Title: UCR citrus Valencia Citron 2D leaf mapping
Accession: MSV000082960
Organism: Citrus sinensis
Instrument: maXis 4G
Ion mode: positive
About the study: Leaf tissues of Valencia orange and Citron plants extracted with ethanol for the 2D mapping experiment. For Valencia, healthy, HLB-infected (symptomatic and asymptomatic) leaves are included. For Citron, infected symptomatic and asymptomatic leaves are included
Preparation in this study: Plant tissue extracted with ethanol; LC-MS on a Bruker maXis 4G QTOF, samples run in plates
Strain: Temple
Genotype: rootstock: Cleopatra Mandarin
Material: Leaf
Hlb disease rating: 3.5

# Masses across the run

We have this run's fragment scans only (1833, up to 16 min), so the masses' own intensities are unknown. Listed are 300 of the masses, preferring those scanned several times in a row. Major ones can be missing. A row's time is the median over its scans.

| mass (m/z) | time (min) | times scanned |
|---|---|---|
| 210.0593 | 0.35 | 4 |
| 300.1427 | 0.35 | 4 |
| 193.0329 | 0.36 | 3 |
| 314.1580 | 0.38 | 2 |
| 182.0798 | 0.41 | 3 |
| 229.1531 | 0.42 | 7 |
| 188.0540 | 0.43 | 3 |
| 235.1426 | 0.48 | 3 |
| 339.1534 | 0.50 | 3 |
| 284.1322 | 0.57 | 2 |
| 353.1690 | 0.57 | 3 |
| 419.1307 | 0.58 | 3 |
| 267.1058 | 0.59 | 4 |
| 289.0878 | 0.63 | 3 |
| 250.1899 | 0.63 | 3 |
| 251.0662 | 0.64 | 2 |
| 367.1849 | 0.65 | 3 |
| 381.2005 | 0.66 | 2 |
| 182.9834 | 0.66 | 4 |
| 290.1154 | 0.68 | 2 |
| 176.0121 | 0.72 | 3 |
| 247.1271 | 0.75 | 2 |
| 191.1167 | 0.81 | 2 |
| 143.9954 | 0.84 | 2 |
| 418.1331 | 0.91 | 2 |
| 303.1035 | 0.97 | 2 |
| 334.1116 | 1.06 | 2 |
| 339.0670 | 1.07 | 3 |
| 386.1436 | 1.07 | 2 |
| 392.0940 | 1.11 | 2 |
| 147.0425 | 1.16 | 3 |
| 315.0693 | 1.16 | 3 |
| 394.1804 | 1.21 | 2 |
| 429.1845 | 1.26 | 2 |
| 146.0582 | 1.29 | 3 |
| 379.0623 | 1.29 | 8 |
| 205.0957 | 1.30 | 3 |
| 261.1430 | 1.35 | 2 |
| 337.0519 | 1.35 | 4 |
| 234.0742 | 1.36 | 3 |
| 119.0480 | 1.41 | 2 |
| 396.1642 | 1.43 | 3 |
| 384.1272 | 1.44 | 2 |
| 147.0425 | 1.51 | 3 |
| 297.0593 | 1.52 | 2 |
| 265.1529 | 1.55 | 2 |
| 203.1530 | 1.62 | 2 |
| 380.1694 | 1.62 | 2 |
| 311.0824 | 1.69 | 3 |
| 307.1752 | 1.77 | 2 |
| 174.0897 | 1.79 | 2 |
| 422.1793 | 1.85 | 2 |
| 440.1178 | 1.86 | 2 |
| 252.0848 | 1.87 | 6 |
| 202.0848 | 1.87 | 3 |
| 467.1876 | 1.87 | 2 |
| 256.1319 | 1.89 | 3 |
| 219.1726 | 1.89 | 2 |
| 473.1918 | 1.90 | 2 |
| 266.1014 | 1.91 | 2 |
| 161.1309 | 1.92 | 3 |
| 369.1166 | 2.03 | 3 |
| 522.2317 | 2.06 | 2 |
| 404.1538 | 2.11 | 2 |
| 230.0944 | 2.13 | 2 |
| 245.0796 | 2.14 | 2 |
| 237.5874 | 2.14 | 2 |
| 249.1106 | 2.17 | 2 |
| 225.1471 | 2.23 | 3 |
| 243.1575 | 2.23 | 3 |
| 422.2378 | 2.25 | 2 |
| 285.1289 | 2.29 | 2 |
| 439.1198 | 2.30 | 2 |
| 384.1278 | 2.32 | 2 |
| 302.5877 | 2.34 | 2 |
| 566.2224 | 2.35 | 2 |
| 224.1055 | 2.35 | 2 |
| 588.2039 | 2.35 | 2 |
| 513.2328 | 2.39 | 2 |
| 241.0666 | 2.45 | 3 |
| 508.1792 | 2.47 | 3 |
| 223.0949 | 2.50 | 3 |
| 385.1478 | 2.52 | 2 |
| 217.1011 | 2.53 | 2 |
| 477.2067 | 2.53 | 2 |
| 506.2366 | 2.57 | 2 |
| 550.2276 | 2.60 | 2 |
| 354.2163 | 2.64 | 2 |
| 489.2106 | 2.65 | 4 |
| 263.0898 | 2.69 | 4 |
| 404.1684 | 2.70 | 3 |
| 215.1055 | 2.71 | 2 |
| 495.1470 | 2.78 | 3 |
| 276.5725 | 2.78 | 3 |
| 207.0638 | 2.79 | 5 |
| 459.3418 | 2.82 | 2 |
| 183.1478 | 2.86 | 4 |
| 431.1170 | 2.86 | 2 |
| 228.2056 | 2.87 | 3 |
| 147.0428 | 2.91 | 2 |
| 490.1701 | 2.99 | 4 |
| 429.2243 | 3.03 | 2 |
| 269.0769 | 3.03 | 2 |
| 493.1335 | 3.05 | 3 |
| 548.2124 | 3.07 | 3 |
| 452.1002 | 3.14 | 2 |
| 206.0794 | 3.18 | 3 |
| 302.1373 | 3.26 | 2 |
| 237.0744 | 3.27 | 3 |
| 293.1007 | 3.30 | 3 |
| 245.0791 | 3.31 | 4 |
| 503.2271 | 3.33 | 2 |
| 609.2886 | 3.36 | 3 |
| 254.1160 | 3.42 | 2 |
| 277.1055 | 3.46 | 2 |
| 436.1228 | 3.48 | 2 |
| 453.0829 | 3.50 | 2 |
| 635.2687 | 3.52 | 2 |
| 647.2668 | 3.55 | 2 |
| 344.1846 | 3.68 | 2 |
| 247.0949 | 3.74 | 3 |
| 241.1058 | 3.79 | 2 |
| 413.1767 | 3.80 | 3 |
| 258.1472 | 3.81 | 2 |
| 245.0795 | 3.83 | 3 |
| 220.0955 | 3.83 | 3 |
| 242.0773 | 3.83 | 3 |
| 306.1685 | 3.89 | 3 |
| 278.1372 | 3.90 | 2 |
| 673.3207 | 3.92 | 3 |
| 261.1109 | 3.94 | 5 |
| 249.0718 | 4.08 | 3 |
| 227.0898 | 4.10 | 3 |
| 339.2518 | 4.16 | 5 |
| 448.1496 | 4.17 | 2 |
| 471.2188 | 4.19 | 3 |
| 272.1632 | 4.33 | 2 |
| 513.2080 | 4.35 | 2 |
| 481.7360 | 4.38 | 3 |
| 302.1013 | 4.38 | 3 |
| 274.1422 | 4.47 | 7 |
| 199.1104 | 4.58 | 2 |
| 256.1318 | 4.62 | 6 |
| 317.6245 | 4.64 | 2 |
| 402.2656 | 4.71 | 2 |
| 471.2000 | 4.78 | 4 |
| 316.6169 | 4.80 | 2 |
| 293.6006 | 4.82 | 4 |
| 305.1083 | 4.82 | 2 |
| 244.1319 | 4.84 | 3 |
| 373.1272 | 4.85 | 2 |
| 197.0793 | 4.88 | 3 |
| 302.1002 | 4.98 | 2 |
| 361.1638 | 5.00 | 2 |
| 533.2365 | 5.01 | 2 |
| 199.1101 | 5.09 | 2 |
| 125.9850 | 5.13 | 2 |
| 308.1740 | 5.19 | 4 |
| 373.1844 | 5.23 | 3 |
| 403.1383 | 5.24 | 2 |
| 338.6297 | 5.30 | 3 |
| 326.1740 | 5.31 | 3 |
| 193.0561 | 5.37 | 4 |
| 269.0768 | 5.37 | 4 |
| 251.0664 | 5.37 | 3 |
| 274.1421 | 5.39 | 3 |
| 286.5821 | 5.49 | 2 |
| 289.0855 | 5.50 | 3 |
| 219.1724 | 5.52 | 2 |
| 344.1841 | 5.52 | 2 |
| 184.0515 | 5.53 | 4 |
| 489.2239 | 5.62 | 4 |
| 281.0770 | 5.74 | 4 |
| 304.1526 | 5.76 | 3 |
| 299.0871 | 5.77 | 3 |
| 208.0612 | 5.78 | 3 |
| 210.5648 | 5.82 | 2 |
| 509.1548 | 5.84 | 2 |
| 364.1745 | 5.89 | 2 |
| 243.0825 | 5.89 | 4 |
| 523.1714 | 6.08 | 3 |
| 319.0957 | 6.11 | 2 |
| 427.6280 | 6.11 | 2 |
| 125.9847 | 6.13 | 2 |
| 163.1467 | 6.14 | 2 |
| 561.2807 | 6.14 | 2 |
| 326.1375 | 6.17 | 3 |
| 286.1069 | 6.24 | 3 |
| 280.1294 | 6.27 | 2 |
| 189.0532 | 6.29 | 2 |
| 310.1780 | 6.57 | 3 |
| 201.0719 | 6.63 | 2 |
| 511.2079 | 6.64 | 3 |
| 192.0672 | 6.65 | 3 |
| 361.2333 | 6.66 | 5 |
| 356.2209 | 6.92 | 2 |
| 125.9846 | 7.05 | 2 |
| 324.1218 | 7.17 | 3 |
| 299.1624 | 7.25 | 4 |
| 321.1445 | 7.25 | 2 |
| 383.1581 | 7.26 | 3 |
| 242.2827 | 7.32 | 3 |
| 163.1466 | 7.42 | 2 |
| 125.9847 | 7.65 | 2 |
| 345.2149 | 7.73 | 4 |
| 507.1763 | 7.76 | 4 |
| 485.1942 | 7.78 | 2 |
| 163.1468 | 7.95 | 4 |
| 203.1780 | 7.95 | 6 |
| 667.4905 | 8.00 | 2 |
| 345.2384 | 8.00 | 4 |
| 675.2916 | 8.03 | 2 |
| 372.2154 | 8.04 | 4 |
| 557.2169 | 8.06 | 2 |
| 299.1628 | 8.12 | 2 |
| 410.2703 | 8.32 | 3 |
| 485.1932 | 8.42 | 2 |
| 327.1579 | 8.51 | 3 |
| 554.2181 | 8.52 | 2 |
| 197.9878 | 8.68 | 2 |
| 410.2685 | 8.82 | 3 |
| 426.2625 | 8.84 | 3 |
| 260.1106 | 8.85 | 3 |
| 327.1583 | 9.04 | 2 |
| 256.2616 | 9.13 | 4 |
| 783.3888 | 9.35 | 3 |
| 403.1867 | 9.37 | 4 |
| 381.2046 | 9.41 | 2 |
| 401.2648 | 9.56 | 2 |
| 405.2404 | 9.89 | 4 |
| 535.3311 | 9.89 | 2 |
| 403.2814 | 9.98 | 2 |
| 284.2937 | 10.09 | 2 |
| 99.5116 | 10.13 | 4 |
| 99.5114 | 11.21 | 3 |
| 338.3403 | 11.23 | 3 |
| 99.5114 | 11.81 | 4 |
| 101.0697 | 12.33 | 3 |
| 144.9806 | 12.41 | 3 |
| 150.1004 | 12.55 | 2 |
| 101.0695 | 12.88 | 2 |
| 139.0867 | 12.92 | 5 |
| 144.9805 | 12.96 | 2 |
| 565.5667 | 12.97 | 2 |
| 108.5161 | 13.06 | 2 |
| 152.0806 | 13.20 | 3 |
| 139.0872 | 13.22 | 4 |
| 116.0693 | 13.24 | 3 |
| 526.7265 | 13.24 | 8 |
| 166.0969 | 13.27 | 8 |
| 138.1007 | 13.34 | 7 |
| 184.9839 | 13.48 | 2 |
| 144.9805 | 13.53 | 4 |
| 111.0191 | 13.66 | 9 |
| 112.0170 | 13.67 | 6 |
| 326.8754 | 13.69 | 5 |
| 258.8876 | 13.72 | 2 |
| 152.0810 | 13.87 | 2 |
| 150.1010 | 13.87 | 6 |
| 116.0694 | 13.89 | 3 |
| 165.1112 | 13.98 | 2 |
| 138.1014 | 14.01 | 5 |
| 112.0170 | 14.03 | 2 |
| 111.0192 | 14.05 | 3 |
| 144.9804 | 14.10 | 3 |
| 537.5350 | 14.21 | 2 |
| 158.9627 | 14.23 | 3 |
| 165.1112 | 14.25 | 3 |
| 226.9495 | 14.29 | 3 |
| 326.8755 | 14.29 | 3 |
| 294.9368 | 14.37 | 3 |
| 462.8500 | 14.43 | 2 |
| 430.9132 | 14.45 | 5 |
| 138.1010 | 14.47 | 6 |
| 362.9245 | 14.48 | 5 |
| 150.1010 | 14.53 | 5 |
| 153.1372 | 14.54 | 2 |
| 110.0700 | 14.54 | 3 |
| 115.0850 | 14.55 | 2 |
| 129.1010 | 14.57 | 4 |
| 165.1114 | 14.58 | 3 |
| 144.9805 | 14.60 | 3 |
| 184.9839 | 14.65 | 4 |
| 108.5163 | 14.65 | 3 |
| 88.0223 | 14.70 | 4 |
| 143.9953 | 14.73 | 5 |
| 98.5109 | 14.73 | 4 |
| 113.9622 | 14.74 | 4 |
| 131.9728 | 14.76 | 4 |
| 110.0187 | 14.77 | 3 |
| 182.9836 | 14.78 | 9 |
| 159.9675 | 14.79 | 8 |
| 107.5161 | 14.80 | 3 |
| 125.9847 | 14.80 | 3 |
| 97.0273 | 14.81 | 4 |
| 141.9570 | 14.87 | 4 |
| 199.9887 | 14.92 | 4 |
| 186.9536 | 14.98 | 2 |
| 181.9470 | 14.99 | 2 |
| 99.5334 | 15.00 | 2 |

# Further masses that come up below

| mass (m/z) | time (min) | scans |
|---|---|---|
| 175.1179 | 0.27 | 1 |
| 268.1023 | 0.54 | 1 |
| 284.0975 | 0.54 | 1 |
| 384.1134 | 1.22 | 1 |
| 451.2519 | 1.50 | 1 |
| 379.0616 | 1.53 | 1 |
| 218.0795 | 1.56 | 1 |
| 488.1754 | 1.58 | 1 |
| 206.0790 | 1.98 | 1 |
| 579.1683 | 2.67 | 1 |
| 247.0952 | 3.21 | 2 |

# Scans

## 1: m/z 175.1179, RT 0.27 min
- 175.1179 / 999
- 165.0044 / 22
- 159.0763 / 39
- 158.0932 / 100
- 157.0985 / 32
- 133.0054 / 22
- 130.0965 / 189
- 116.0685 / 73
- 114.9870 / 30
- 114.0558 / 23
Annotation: Tentatively Arginine, NC(N)=NCCCC(N)C(=O)O (C6H14N4O2, [M+H]+).

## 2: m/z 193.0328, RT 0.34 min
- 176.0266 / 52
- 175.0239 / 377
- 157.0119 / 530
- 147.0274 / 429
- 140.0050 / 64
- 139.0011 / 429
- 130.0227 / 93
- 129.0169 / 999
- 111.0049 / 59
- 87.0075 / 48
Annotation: [M+H]+, C6H8O7, O=C(O)CC(O)(CC(=O)O)C(=O)O, Citric acid [level 2] No standard was run, so an isomer is possible.
Assigned peaks:
m/z 157.0119 C6H5O5+ (loss of 2 H2O)
m/z 147.0274 C5H7O5+ (loss of CH2O2)
m/z 129.0169 C5H5O4+ (loss of CH2O2 + H2O)

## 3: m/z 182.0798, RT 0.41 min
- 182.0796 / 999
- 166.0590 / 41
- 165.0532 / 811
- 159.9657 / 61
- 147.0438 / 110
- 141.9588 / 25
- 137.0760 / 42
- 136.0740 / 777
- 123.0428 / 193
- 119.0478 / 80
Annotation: Putatively Tyrosine (C9H11NO3, [M+H]+): c1cc(CC(N)C(=O)O)ccc1O Stereochemistry is not determined. Compound class: Organic acids and derivatives > Carboxylic acids and derivatives.
Assigned peaks:
m/z 182.0796 C9H12NO3+ precursor
m/z 165.0532 C9H9O3+ (loss of NH3)
m/z 136.0740 C8H10NO+ (loss of CH2O2)
m/z 123.0428 C7H7O2+ (loss of C2H5NO)
m/z 119.0478 C8H7O+ (loss of CH5NO2)

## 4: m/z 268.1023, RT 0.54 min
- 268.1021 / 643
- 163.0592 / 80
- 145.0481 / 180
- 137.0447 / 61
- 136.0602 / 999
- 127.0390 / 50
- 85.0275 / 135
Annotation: Tentatively Adenosine, Nc1ncnc2c1ncn2C1OC(CO)C(O)C1O (C10H13N5O4, [M+H]+).
Chance of each structure for C10H13N5O4 [M+H]+:
Adenosine, Nc1ncnc2c1ncn2C1OC(CO)C(O)C1O 51%
other 49%
Assigned peaks:
m/z 268.1021 C10H14N5O4+ precursor
m/z 163.0592 C7H7N4O+ (loss of C3H7NO3)
m/z 145.0481 C6H9O4+ (loss of C4H5N5)
m/z 137.0447 C5H5N4O+ (loss of C5H9NO3)
m/z 136.0602 C5H6N5+ (loss of C5H8O4)
m/z 85.0275 C4H5O2+ (loss of C6H9N5O2)

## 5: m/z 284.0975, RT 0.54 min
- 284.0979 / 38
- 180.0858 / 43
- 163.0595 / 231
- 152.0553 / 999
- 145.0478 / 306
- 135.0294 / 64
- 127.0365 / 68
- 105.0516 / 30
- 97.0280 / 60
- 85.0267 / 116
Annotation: Tentatively Guanosine, Nc1nc2c(ncn2C2OC(CO)C(O)C2O)c(=O)[nH]1 or a related isomer (C10H13N5O5, [M+H]+).
Chance of each structure for C10H13N5O5 [M+H]+:
Crotonoside, Nc1nc(O)nc2c1ncn2C1OC(CO)C(O)C1O 5%
Guanosine, Nc1nc2c(ncn2C2OC(CO)C(O)C2O)c(=O)[nH]1 5%
other 90%
Assigned peaks:
m/z 284.0979 C10H14N5O5+ precursor
m/z 152.0553 C5H6N5O+ (loss of C5H8O4)
m/z 145.0478 C6H9O4+ (loss of C4H5N5O)
m/z 135.0294 C5H3N4O+ (loss of C5H11NO4)
m/z 97.0280 C5H5O2+ (loss of C5H9N5O3)

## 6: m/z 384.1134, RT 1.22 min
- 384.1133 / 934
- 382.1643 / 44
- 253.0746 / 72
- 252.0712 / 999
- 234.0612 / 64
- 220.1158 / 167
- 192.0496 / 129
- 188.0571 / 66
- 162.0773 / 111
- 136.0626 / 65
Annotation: Formula C14H17N5O8, ion [M+H]+. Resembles S-N6-succinyladenosine (O=C(O)CC(Nc1ncnc2c1ncn2C1OC(CO)C(O)C1O)C(=O)O) but not peak for peak; possibly an isomer. Belongs to Nucleosides, nucleotides, and analogues / Purine nucleosides.
Assigned peaks:
m/z 384.1133 C14H18N5O8+ precursor
m/z 252.0712 C9H10N5O4+ (loss of C5H8O4)
m/z 192.0496 C7H6N5O2+ (loss of C7H12O6)
m/z 162.0773 C9H10N2O+•

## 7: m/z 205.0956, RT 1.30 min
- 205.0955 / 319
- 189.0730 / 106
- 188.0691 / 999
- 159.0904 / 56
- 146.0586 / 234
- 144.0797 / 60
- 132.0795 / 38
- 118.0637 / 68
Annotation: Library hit: Tryptophan; C11H12N2O2; [M+H]+; NC(Cc1c[nH]c2ccccc12)C(=O)O. Alternative with the same formula: O=C(O)CNCc1c[nH]c2ccccc12.
Assigned peaks:
m/z 205.0955 C11H13N2O2+ precursor
m/z 188.0691 C11H10NO2+ (loss of NH3)
m/z 159.0904 C10H11N2+ (loss of CH2O2)
m/z 146.0586 C9H8NO+ (loss of C2H5NO)
m/z 144.0797 C10H10N+ (loss of CH3NO2)
m/z 132.0795 C9H10N+ (loss of C2H3NO2)
m/z 118.0637 C8H8N+ (loss of C3H5NO2)

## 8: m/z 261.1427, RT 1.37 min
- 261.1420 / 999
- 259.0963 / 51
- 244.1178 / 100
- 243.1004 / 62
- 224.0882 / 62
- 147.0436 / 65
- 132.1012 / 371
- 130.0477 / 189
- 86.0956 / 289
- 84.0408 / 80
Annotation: Tentatively gamma-Glutamylleucine, CC(C)CC(NC(=O)CCC(N)C(=O)O)C(=O)O or a related isomer (C11H20N2O5, [M+H]+).

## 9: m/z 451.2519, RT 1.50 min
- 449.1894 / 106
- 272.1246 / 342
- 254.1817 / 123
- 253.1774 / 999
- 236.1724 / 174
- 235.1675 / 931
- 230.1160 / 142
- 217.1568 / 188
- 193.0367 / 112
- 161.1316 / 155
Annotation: Tentatively Atractyloside B, CC(C)(OC1OC(CO)C(O)C(O)C1O)C1CCC(O)(CO)C2CC(O)C(C)(O)C2C1 or a related isomer (C21H38O10, [M+H]+).
Chance of each structure for C21H38O10 [M+H]+:
Atractyloside B, CC(C)(OC1OC(CO)C(O)C(O)C1O)C1CCC(O)(CO)C2CC(O)C(C)(O)C2C1 18%
other 82%
Assigned peaks:
m/z 253.1774 C15H25O3+ (loss of C6H14O7)
m/z 235.1675 C15H23O2+
m/z 217.1568 C15H21O+
m/z 161.1316 C12H17+

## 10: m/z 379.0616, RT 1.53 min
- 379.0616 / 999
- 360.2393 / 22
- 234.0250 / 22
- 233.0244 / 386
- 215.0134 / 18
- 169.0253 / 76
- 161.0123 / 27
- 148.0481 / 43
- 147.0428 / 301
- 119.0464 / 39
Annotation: Tentatively Coumaroyl + C6H9O8, O=C(C=Cc1ccc(O)cc1)OC(C(=O)O)C(O)C(O)C(O)C(=O)O (C15H16O10, [M+Na]+).
Chance of each structure for C15H16O10 [M+Na]+:
Coumaroyl + C6H9O8, O=C(C=Cc1ccc(O)cc1)OC(C(=O)O)C(O)C(O)C(O)C(=O)O 63%
other 37%
Assigned peaks:
m/z 379.0616 C15H16NaO10+ precursor
m/z 233.0244 C6H10NaO8+ (loss of C9H6O2)
m/z 215.0134 C6H8NaO7+ (loss of C9H8O3)
m/z 169.0253 C9H6NaO2+
m/z 147.0428 C9H7O2+
m/z 119.0464 C6H8NaO+

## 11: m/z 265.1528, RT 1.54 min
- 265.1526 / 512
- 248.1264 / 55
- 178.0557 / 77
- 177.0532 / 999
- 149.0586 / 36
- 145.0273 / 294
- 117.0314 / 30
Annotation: Feruloylputrescine, C14H20N2O3, [M+H]+, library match (level 2). SMILES COc1cc(C=CC(=O)NCCCCN)ccc1O.
Assigned peaks:
m/z 265.1526 C14H21N2O3+ precursor
m/z 248.1264 C14H18NO3+ (loss of NH3)
m/z 177.0532 C10H9O3+ feruloyl acylium
m/z 149.0586 C9H9O2+ (piece *C=Cc1ccc(O)c(OC)c1)
m/z 145.0273 C9H5O2+

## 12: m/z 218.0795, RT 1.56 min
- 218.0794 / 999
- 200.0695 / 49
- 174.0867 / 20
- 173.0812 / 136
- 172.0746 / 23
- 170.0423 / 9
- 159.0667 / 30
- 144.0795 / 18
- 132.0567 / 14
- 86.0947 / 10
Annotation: Tentatively 2-(1-methyl-4-oxoquinolin-2-yl)acetic acid, Cn1c(CC(=O)O)cc(=O)c2ccccc21 (C12H11NO3, [M+H]+). Class: Quinolines and derivatives.
Chance of each structure for C12H11NO3 [M+H]+:
2-(1-methyl-4-oxoquinolin-2-yl)acetic acid, Cn1c(CC(=O)O)cc(=O)c2ccccc21 55%
2-(1-methyl-2-oxoquinolin-4-yl)acetic acid, Cn1c(=O)cc(CC(=O)O)c2ccccc21 6%
other 39%
Assigned peaks:
m/z 218.0794 C12H12NO3+ precursor
m/z 200.0695 C12H10NO2+ (loss of H2O)
m/z 173.0812 C11H11NO+•
m/z 172.0746 C11H10NO+ (loss of CH2O2)
m/z 159.0667 C10H9NO+•
m/z 144.0795 C10H10N+ (loss of C2H2O3)
m/z 132.0567 C9H8O+•

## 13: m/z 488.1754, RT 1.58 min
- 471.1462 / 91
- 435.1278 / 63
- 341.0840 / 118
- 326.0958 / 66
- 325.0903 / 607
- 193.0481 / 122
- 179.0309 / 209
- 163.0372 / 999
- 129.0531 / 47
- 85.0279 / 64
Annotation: Tentatively CC1OC(OCC2OC(Oc3ccc4ccc(=O)oc4c3)C(O)C(O)C2O)C(O)C(O)C1O or a related isomer (C21H26O12, [M+NH4]+). Class: Coumarins and derivatives.
Assigned peaks:
m/z 471.1462 C21H27O12+ (loss of NH3)
m/z 341.0840 C15H17O9+ (loss of C6H13NO3)
m/z 325.0903 C15H17O8+ (loss of C6H13NO4)
m/z 193.0481 C10H9O4+
m/z 163.0372 C9H7O3+
m/z 129.0531 C6H9O3+
m/z 85.0279 C4H5O2+

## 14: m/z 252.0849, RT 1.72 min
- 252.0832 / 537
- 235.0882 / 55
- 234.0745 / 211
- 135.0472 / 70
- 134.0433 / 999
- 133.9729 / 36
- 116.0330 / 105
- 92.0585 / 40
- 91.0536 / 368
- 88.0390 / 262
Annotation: C12H13NO5, [M+H]+: Phenylacetylaspartic acid or an isomer (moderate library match). O=C(O)CC(NC(=O)Cc1ccccc1)C(=O)O.
Assigned peaks:
m/z 252.0832 C12H14NO5+ precursor
m/z 234.0745 C12H12NO4+ (loss of H2O)
m/z 134.0433 C4H8NO4+ (loss of C8H6O)
m/z 116.0330 C4H6NO3+ (loss of C8H8O2)
m/z 91.0536 C7H7+ (loss of C5H7NO5)
m/z 88.0390 C3H6NO2+ (loss of C9H8O3)

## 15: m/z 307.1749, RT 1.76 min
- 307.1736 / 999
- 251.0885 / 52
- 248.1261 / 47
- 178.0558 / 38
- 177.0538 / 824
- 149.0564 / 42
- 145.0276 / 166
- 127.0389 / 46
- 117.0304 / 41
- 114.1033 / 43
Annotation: [M+H]+ of C15H22N4O3. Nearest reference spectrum Feruloyl agmatine, COc1cc(C=CC(=O)NCCCCN=C(N)N)ccc1O; the fit is partial, so an isomer is as likely.
Assigned peaks:
m/z 307.1736 C15H23N4O3+ precursor
m/z 248.1261 C14H18NO3+ (loss of CH5N3)
m/z 177.0538 C10H9O3+ (loss of C5H14N4)
m/z 145.0276 C9H5O2+ (loss of C6H18N4O)

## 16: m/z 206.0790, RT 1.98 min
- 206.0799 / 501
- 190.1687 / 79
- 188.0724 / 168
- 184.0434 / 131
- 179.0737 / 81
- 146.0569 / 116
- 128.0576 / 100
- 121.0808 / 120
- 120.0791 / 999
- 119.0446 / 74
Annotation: Tentatively 3-(2,3-dihydroindol-1-yl)-3-oxopropanoic acid, O=C(O)CC(=O)N1CCc2ccccc21 (C11H11NO3, [M+H]+). This scan alone may not settle the call.
Chance of each structure for C11H11NO3 [M+H]+:
3-(2,3-dihydroindol-1-yl)-3-oxopropanoic acid, O=C(O)CC(=O)N1CCc2ccccc21 50%
other 50%
Assigned peaks:
m/z 206.0799 C11H12NO3+ precursor
m/z 120.0791 C8H10N+ (loss of C3H2O3)

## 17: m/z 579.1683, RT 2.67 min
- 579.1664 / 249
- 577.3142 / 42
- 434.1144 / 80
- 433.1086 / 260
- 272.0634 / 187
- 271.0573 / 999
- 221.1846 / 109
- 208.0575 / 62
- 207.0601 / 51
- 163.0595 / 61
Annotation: [M+H]+ of C27H30O14; probably Vitexin-2''-O-rhamnoside, CC1OC(OC2C(c3c(O)cc(O)c4c(=O)cc(-c5ccc(O)cc5)oc34)OC(CO)C(O)C2O)C(O)C(O)C1O or a near isomer. This scan alone may not settle the call.
Chance of each structure for C27H30O14 [M+H]+:
Vitexin-2''-O-rhamnoside, CC1OC(OC2C(c3c(O)cc(O)c4c(=O)cc(-c5ccc(O)cc5)oc34)OC(CO)C(O)C2O)C(O)C(O)C1O 40%
CC1OC(Oc2ccccc2-c2cc(=O)c3c(O)cc(O)c(C4OC(CO)C(O)C(O)C4O)c3o2)C(O)C(O)C1O 12%
other 48%
Assigned peaks:
m/z 579.1664 C27H31O14+ precursor
m/z 433.1086 C21H21O10+ (loss of C6H10O4)
m/z 271.0573 C15H11O5+
m/z 163.0595 C6H11O5+

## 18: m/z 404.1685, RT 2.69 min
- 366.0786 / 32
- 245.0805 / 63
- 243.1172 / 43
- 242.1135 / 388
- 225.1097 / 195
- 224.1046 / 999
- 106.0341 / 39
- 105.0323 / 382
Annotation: Tentatively O=C(NCC(OC1OC(CO)C(O)C(O)C1O)c1ccccc1)c1ccccc1 or a related isomer (C21H25NO7, [M+H]+).
Assigned peaks:
m/z 242.1135 C12H18O5+•
m/z 224.1046 C15H14NO+ (loss of C6H12O6)
m/z 105.0323 C7H5O+

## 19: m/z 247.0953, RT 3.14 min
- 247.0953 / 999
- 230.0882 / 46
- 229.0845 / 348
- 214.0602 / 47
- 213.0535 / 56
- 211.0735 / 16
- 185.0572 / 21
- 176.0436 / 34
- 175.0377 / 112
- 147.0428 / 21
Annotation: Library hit: Marmesin; C14H14O4; [M+H]+; O=c1ccc2cc3c(cc2o1)OC(C(C)(C)O)C3. Could also be Aegelinol (CC1(C)Oc2cc3oc(=O)ccc3cc2CC1O). Belongs to Phenylpropanoids and polyketides > Coumarins and derivatives.
Assigned peaks:
m/z 247.0953 C14H15O4+ precursor
m/z 229.0845 C14H13O3+ (loss of H2O)
m/z 213.0535 C13H9O3+
m/z 211.0735 C14H11O2+ (loss of 2 H2O)
m/z 185.0572 C12H9O2+ (loss of C2H6O2)
m/z 175.0377 C10H7O3+ (loss of C4H8O)
m/z 147.0428 C9H7O2+ (loss of C5H8O2)

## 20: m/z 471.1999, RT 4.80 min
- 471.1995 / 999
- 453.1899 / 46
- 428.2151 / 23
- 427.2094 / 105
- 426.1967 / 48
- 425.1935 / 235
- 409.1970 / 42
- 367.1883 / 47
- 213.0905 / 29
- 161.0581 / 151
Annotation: Tentative: Limonin (C26H30O8, [M+H]+), CC1(C)OC2CC(=O)OCC23C1CC(=O)C1(C)C3CCC2(C)C(c3ccoc3)OC(=O)C3OC321, or a close isomer. Class: Lipids and lipid-like molecules > Prenol lipids.
Assigned peaks:
m/z 471.1995 C26H31O8+ precursor
m/z 427.2094 C25H31O6+ (loss of CO2)
m/z 425.1935 C25H29O6+ (loss of CH2O2)
m/z 409.1970 C25H29O5+ (loss of CH2O3)
m/z 367.1883 C23H27O4+ (loss of C3H4O4)
m/z 161.0581 C10H9O2+

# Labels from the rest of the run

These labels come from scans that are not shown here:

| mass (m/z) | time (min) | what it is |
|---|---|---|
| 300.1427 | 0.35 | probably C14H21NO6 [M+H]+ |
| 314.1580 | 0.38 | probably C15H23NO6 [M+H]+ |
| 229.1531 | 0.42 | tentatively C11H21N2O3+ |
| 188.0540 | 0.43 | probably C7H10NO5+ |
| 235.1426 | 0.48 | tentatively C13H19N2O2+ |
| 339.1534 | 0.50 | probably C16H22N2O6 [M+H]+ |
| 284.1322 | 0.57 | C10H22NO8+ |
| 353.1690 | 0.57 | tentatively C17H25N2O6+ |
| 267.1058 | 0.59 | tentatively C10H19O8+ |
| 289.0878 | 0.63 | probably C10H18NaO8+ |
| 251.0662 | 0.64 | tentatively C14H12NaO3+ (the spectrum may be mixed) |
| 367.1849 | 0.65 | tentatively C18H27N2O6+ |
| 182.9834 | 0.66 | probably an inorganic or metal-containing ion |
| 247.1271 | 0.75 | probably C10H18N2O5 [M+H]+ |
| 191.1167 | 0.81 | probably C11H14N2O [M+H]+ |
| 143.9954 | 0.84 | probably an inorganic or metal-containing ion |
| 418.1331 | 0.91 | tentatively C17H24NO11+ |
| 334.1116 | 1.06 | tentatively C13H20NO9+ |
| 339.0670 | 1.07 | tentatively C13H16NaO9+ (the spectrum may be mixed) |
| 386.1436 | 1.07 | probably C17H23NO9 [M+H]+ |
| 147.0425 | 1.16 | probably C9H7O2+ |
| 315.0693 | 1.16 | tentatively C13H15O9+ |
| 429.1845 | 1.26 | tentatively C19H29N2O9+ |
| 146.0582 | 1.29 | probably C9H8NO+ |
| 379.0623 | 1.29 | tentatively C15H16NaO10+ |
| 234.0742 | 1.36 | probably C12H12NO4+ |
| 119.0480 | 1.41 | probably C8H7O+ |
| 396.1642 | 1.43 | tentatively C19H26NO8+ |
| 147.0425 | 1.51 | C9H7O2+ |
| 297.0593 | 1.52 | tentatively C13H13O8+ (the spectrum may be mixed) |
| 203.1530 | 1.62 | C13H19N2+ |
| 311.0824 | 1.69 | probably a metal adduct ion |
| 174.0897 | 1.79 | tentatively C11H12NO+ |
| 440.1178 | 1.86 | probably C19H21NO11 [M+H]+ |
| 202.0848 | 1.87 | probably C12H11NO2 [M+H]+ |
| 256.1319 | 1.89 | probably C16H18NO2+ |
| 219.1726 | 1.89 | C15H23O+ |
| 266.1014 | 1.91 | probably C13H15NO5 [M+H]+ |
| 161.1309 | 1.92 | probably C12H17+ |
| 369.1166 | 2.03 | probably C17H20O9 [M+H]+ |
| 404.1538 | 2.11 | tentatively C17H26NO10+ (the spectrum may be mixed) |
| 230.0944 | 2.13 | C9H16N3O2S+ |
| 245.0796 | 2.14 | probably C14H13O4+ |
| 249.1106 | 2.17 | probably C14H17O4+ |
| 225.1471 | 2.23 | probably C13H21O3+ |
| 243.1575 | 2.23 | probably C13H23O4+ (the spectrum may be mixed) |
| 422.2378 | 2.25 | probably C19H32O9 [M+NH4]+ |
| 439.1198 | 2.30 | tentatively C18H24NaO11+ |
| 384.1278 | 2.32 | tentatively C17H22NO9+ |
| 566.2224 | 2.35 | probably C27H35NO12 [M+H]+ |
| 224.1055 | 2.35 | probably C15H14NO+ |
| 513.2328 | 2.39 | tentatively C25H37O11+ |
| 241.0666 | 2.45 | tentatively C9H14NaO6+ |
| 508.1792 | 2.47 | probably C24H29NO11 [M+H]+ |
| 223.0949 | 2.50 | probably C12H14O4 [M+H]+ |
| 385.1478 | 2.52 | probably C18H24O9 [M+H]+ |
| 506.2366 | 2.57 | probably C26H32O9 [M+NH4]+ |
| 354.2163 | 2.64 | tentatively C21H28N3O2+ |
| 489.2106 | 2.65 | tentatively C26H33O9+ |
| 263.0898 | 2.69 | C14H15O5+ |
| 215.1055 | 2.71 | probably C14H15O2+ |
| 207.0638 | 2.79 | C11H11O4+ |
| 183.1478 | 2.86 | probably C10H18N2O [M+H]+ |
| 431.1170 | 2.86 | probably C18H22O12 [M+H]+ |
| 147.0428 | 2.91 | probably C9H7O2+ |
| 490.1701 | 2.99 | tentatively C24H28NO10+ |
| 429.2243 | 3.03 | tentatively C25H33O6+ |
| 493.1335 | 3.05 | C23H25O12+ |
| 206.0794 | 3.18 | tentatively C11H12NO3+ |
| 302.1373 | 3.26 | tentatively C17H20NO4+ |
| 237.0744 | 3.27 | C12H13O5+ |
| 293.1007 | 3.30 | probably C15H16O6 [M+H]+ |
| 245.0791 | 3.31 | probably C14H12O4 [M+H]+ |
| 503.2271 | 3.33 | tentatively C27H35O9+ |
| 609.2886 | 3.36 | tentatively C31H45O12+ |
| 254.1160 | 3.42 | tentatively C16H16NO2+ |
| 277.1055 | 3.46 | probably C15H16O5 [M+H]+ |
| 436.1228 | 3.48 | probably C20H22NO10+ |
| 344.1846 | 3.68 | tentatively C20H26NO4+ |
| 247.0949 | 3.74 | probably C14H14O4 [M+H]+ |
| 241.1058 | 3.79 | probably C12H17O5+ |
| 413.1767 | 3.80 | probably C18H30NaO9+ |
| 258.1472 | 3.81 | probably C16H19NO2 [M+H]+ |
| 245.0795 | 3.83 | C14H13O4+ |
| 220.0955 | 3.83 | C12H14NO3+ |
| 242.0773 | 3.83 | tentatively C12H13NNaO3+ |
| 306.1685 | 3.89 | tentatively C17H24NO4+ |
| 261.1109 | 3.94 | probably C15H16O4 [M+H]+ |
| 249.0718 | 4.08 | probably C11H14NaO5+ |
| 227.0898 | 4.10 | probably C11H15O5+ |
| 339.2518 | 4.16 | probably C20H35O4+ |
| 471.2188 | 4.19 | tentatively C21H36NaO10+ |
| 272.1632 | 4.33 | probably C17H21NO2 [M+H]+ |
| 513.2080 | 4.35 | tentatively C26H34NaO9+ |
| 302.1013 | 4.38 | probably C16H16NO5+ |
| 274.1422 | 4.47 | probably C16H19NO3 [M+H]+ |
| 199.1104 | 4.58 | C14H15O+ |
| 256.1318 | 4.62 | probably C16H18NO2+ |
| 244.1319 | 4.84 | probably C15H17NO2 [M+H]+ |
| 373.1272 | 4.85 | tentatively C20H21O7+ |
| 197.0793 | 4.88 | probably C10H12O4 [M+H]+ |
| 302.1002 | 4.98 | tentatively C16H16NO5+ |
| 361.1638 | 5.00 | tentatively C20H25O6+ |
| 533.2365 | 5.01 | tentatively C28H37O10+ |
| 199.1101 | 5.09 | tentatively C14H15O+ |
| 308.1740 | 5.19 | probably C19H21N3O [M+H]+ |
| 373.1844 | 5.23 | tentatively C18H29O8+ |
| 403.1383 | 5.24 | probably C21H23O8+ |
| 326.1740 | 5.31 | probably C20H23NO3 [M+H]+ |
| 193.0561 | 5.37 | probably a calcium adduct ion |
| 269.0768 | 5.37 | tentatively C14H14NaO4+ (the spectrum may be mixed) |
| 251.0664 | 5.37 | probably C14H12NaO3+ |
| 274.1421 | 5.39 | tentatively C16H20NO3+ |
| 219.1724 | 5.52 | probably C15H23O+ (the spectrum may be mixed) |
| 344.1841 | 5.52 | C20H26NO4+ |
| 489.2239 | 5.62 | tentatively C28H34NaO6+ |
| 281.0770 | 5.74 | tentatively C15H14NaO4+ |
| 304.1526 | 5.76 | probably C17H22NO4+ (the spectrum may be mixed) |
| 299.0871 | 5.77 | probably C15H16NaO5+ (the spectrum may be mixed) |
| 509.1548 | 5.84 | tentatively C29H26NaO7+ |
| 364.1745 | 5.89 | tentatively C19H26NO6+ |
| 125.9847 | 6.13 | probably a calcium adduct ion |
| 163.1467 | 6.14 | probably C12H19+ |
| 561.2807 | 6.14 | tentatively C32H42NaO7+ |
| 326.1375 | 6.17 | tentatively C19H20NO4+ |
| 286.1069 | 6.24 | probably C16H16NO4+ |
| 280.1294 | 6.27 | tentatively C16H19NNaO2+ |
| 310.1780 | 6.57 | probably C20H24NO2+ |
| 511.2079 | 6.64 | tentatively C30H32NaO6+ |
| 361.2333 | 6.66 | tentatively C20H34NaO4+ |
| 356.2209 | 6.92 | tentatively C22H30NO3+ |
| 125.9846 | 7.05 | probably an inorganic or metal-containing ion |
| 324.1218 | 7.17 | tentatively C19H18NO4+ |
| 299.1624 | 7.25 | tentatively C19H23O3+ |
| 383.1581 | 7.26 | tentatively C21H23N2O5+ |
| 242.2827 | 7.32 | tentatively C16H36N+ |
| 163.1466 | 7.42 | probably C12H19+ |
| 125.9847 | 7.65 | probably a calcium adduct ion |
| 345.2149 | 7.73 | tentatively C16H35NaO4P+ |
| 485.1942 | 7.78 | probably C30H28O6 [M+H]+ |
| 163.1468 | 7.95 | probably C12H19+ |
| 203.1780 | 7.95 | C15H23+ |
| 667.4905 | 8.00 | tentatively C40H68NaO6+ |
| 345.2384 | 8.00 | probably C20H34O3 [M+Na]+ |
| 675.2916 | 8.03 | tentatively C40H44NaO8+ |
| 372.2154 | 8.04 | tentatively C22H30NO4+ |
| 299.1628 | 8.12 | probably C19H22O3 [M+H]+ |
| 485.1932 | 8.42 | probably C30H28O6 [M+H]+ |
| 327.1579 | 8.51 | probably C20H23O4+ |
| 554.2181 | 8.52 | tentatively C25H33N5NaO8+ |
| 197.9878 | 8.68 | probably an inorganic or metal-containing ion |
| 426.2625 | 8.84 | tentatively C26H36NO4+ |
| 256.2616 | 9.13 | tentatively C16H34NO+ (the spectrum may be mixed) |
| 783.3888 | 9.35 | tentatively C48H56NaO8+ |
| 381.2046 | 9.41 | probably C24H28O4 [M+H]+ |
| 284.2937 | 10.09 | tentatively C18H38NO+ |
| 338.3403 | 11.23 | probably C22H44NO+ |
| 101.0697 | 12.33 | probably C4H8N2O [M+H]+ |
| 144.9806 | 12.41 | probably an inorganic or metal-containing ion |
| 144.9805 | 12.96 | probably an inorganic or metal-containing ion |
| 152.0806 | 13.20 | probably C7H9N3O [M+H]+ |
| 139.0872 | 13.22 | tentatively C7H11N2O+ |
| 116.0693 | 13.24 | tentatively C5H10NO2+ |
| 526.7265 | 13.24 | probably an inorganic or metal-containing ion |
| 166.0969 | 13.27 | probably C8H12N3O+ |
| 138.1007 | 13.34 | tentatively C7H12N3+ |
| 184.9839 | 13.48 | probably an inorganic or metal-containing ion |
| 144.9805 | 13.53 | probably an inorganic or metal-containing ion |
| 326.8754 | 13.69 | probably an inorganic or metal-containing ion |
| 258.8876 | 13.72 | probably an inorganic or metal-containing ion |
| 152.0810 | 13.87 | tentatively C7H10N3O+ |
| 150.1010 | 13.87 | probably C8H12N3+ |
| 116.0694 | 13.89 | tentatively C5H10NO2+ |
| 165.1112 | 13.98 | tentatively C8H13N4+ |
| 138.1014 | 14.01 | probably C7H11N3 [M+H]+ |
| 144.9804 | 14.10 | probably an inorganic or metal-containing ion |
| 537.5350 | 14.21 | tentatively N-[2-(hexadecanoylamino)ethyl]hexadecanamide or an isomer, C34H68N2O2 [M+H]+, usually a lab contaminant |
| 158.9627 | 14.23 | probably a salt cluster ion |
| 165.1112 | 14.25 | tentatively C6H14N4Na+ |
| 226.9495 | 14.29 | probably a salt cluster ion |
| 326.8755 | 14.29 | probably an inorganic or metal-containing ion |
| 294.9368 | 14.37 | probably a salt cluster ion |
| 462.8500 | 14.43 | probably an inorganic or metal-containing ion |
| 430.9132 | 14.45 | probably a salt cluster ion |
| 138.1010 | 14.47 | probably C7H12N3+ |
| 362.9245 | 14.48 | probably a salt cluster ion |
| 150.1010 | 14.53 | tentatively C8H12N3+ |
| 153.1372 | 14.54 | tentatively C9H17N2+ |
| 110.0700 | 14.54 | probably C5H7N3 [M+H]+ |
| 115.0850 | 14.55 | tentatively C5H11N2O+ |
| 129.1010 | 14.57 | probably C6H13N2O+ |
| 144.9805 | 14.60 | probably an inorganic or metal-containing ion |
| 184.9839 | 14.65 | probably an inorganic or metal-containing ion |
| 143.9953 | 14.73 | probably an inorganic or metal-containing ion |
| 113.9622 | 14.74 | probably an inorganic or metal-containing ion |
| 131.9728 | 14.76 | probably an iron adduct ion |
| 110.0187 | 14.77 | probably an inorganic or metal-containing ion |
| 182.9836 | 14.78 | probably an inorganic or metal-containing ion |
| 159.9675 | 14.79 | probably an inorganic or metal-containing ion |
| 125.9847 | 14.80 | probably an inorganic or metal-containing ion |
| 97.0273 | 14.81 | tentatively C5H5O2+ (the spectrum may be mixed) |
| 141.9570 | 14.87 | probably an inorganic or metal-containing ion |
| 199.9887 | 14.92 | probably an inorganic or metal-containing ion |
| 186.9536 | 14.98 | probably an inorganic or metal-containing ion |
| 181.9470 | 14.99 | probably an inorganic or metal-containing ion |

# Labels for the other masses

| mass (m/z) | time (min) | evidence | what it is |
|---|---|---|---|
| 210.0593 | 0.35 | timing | probably [M+NH4]+ of the molecule that gives 193.0329 (putatively Citric acid) |
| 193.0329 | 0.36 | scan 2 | putatively Citric acid, C6H8O7 [M+H]+ |
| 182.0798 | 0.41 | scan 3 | putatively Tyrosine, C9H11NO3 [M+H]+ |
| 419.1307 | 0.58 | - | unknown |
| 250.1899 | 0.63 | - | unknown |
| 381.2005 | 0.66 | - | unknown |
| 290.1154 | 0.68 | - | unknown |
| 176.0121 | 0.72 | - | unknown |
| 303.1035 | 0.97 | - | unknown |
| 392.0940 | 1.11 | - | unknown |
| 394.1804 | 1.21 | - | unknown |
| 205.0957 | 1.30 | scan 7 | putatively Tryptophan or an isomer, C11H12N2O2 [M+H]+ |
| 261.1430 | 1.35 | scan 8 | tentatively gamma-Glutamylleucine or an isomer, C11H20N2O5 [M+H]+ |
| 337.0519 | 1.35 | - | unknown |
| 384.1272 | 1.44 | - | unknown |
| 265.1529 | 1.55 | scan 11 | putatively Feruloylputrescine, C14H20N2O3 [M+H]+ |
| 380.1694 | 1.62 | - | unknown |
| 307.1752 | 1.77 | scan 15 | tentatively Feruloyl agmatine or an isomer, C15H22N4O3 [M+H]+ |
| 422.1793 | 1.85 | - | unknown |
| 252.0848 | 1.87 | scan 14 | tentatively Phenylacetylaspartic acid or an isomer, C12H13NO5 [M+H]+ |
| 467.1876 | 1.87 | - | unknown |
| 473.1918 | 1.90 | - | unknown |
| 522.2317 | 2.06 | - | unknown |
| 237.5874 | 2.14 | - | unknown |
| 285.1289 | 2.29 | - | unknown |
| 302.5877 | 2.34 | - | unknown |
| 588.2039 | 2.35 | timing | probably [M+Na]+ of the molecule that gives 566.2224 (C27H35NO12) |
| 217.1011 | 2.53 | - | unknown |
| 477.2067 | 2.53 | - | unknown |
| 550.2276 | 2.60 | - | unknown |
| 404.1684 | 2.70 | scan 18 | tentatively O=C(NCC(OC1OC(CO)C(O)C(O)C1O)c1ccccc1)c1ccccc1 or an isomer, C21H25NO7 [M+H]+ |
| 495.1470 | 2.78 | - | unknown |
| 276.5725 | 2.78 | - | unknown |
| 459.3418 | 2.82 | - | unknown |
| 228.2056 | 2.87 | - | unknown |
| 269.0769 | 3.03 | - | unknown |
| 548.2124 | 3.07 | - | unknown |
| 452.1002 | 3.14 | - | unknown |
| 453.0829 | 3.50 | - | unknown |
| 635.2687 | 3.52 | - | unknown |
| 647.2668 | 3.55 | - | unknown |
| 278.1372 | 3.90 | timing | probably [M+NH4]+ of the molecule that gives 261.1109 (C15H16O4) |
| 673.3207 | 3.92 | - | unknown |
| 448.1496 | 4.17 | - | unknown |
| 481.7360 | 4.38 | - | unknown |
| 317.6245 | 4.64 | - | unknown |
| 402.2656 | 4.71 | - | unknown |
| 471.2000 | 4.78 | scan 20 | tentatively Limonin or an isomer, C26H30O8 [M+H]+ |
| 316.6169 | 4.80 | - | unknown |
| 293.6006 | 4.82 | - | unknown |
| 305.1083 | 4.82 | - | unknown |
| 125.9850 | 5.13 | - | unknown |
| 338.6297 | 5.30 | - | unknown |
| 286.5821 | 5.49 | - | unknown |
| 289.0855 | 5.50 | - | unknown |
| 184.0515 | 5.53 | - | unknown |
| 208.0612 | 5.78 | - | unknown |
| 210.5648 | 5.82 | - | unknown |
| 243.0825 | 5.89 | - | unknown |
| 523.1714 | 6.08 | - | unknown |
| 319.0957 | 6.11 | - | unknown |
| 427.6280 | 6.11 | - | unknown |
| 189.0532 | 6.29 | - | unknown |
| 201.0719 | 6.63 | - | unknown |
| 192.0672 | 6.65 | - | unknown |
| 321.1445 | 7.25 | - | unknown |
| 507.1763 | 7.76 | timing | probably [M+Na]+ of the molecule that gives 485.1942 (C30H28O6) |
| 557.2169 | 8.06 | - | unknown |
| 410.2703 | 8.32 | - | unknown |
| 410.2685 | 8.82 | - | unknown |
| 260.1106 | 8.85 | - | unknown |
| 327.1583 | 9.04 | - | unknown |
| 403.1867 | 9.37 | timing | probably [M+Na]+ of the molecule that gives 381.2046 (C24H28O4) |
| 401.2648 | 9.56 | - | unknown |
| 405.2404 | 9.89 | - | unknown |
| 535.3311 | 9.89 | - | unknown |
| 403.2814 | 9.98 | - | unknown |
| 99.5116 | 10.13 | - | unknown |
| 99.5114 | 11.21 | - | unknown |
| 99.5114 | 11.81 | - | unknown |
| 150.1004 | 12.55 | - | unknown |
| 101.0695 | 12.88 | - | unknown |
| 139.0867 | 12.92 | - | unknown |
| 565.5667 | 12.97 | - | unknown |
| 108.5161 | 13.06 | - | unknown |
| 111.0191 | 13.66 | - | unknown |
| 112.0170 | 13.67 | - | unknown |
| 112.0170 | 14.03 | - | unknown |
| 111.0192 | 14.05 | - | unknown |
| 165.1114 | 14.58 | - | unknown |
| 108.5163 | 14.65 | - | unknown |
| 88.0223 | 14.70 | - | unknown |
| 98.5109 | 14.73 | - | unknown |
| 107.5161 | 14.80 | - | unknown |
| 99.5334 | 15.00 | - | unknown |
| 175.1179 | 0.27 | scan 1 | tentatively Arginine, C6H14N4O2 [M+H]+ |
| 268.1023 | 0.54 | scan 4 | tentatively Adenosine, C10H13N5O4 [M+H]+ |
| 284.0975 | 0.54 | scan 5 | tentatively Guanosine or an isomer, C10H13N5O5 [M+H]+ |
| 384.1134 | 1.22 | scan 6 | tentatively S-N6-succinyladenosine or an isomer, C14H17N5O8 [M+H]+ |
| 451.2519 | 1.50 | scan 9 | tentatively Atractyloside B or an isomer, C21H38O10 [M+H]+ |
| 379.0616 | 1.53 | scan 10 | tentatively Coumaroyl + C6H9O8, C15H16O10 [M+Na]+ |
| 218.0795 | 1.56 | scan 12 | tentatively 2-(1-methyl-4-oxoquinolin-2-yl)acetic acid, C12H11NO3 [M+H]+ |
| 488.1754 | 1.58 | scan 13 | tentatively CC1OC(OCC2OC(Oc3ccc4ccc(=O)oc4c3)C(O)C(O)C2O)C(O)C(O)C1O or an isomer, C21H26O12 [M+NH4]+ |
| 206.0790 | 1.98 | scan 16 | tentatively 3-(2,3-dihydroindol-1-yl)-3-oxopropanoic acid, C11H11NO3 [M+H]+ |
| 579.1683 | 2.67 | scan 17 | likely Vitexin-2''-O-rhamnoside or an isomer, C27H30O14 [M+H]+ |
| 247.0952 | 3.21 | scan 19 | putatively Marmesin or an isomer, C14H14O4 [M+H]+ |

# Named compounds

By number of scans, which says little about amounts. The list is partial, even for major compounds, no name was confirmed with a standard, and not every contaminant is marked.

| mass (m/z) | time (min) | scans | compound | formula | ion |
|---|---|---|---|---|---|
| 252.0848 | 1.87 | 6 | tentatively Phenylacetylaspartic acid or an isomer | C12H13NO5 | [M+H]+ |
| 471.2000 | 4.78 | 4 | tentatively Limonin or an isomer | C26H30O8 | [M+H]+ |
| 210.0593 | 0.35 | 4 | putatively Citric acid | C6H8O7 | probably [M+NH4]+ |
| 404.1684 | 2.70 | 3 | tentatively O=C(NCC(OC1OC(CO)C(O)C(O)C1O)c1ccccc1)c1ccccc1 or an isomer | C21H25NO7 | [M+H]+ |
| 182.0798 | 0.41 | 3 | putatively Tyrosine | C9H11NO3 | [M+H]+ |
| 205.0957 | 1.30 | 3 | putatively Tryptophan or an isomer | C11H12N2O2 | [M+H]+ |
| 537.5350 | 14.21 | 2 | tentatively N-[2-(hexadecanoylamino)ethyl]hexadecanamide or an isomer, usually a lab contaminant | C34H68N2O2 | [M+H]+ |
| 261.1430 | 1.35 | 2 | tentatively gamma-Glutamylleucine or an isomer | C11H20N2O5 | [M+H]+ |
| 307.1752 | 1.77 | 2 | tentatively Feruloyl agmatine or an isomer | C15H22N4O3 | [M+H]+ |
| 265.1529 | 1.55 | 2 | putatively Feruloylputrescine | C14H20N2O3 | [M+H]+ |
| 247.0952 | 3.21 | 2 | putatively Marmesin or an isomer | C14H14O4 | [M+H]+ |
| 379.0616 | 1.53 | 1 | tentatively Coumaroyl + C6H9O8 | C15H16O10 | [M+Na]+ |
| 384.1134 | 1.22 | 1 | tentatively S-N6-succinyladenosine or an isomer | C14H17N5O8 | [M+H]+ |
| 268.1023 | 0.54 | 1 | tentatively Adenosine | C10H13N5O4 | [M+H]+ |
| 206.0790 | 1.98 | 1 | tentatively 3-(2,3-dihydroindol-1-yl)-3-oxopropanoic acid | C11H11NO3 | [M+H]+ |
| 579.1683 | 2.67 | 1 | likely Vitexin-2''-O-rhamnoside or an isomer | C27H30O14 | [M+H]+ |
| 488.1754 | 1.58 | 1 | tentatively CC1OC(OCC2OC(Oc3ccc4ccc(=O)oc4c3)C(O)C(O)C2O)C(O)C(O)C1O or an isomer | C21H26O12 | [M+NH4]+ |
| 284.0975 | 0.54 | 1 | tentatively Guanosine or an isomer | C10H13N5O5 | [M+H]+ |
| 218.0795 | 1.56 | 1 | tentatively 2-(1-methyl-4-oxoquinolin-2-yl)acetic acid | C12H11NO3 | [M+H]+ |
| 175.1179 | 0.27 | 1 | tentatively Arginine | C6H14N4O2 | [M+H]+ |
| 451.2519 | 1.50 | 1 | tentatively Atractyloside B or an isomer | C21H38O10 | [M+H]+ |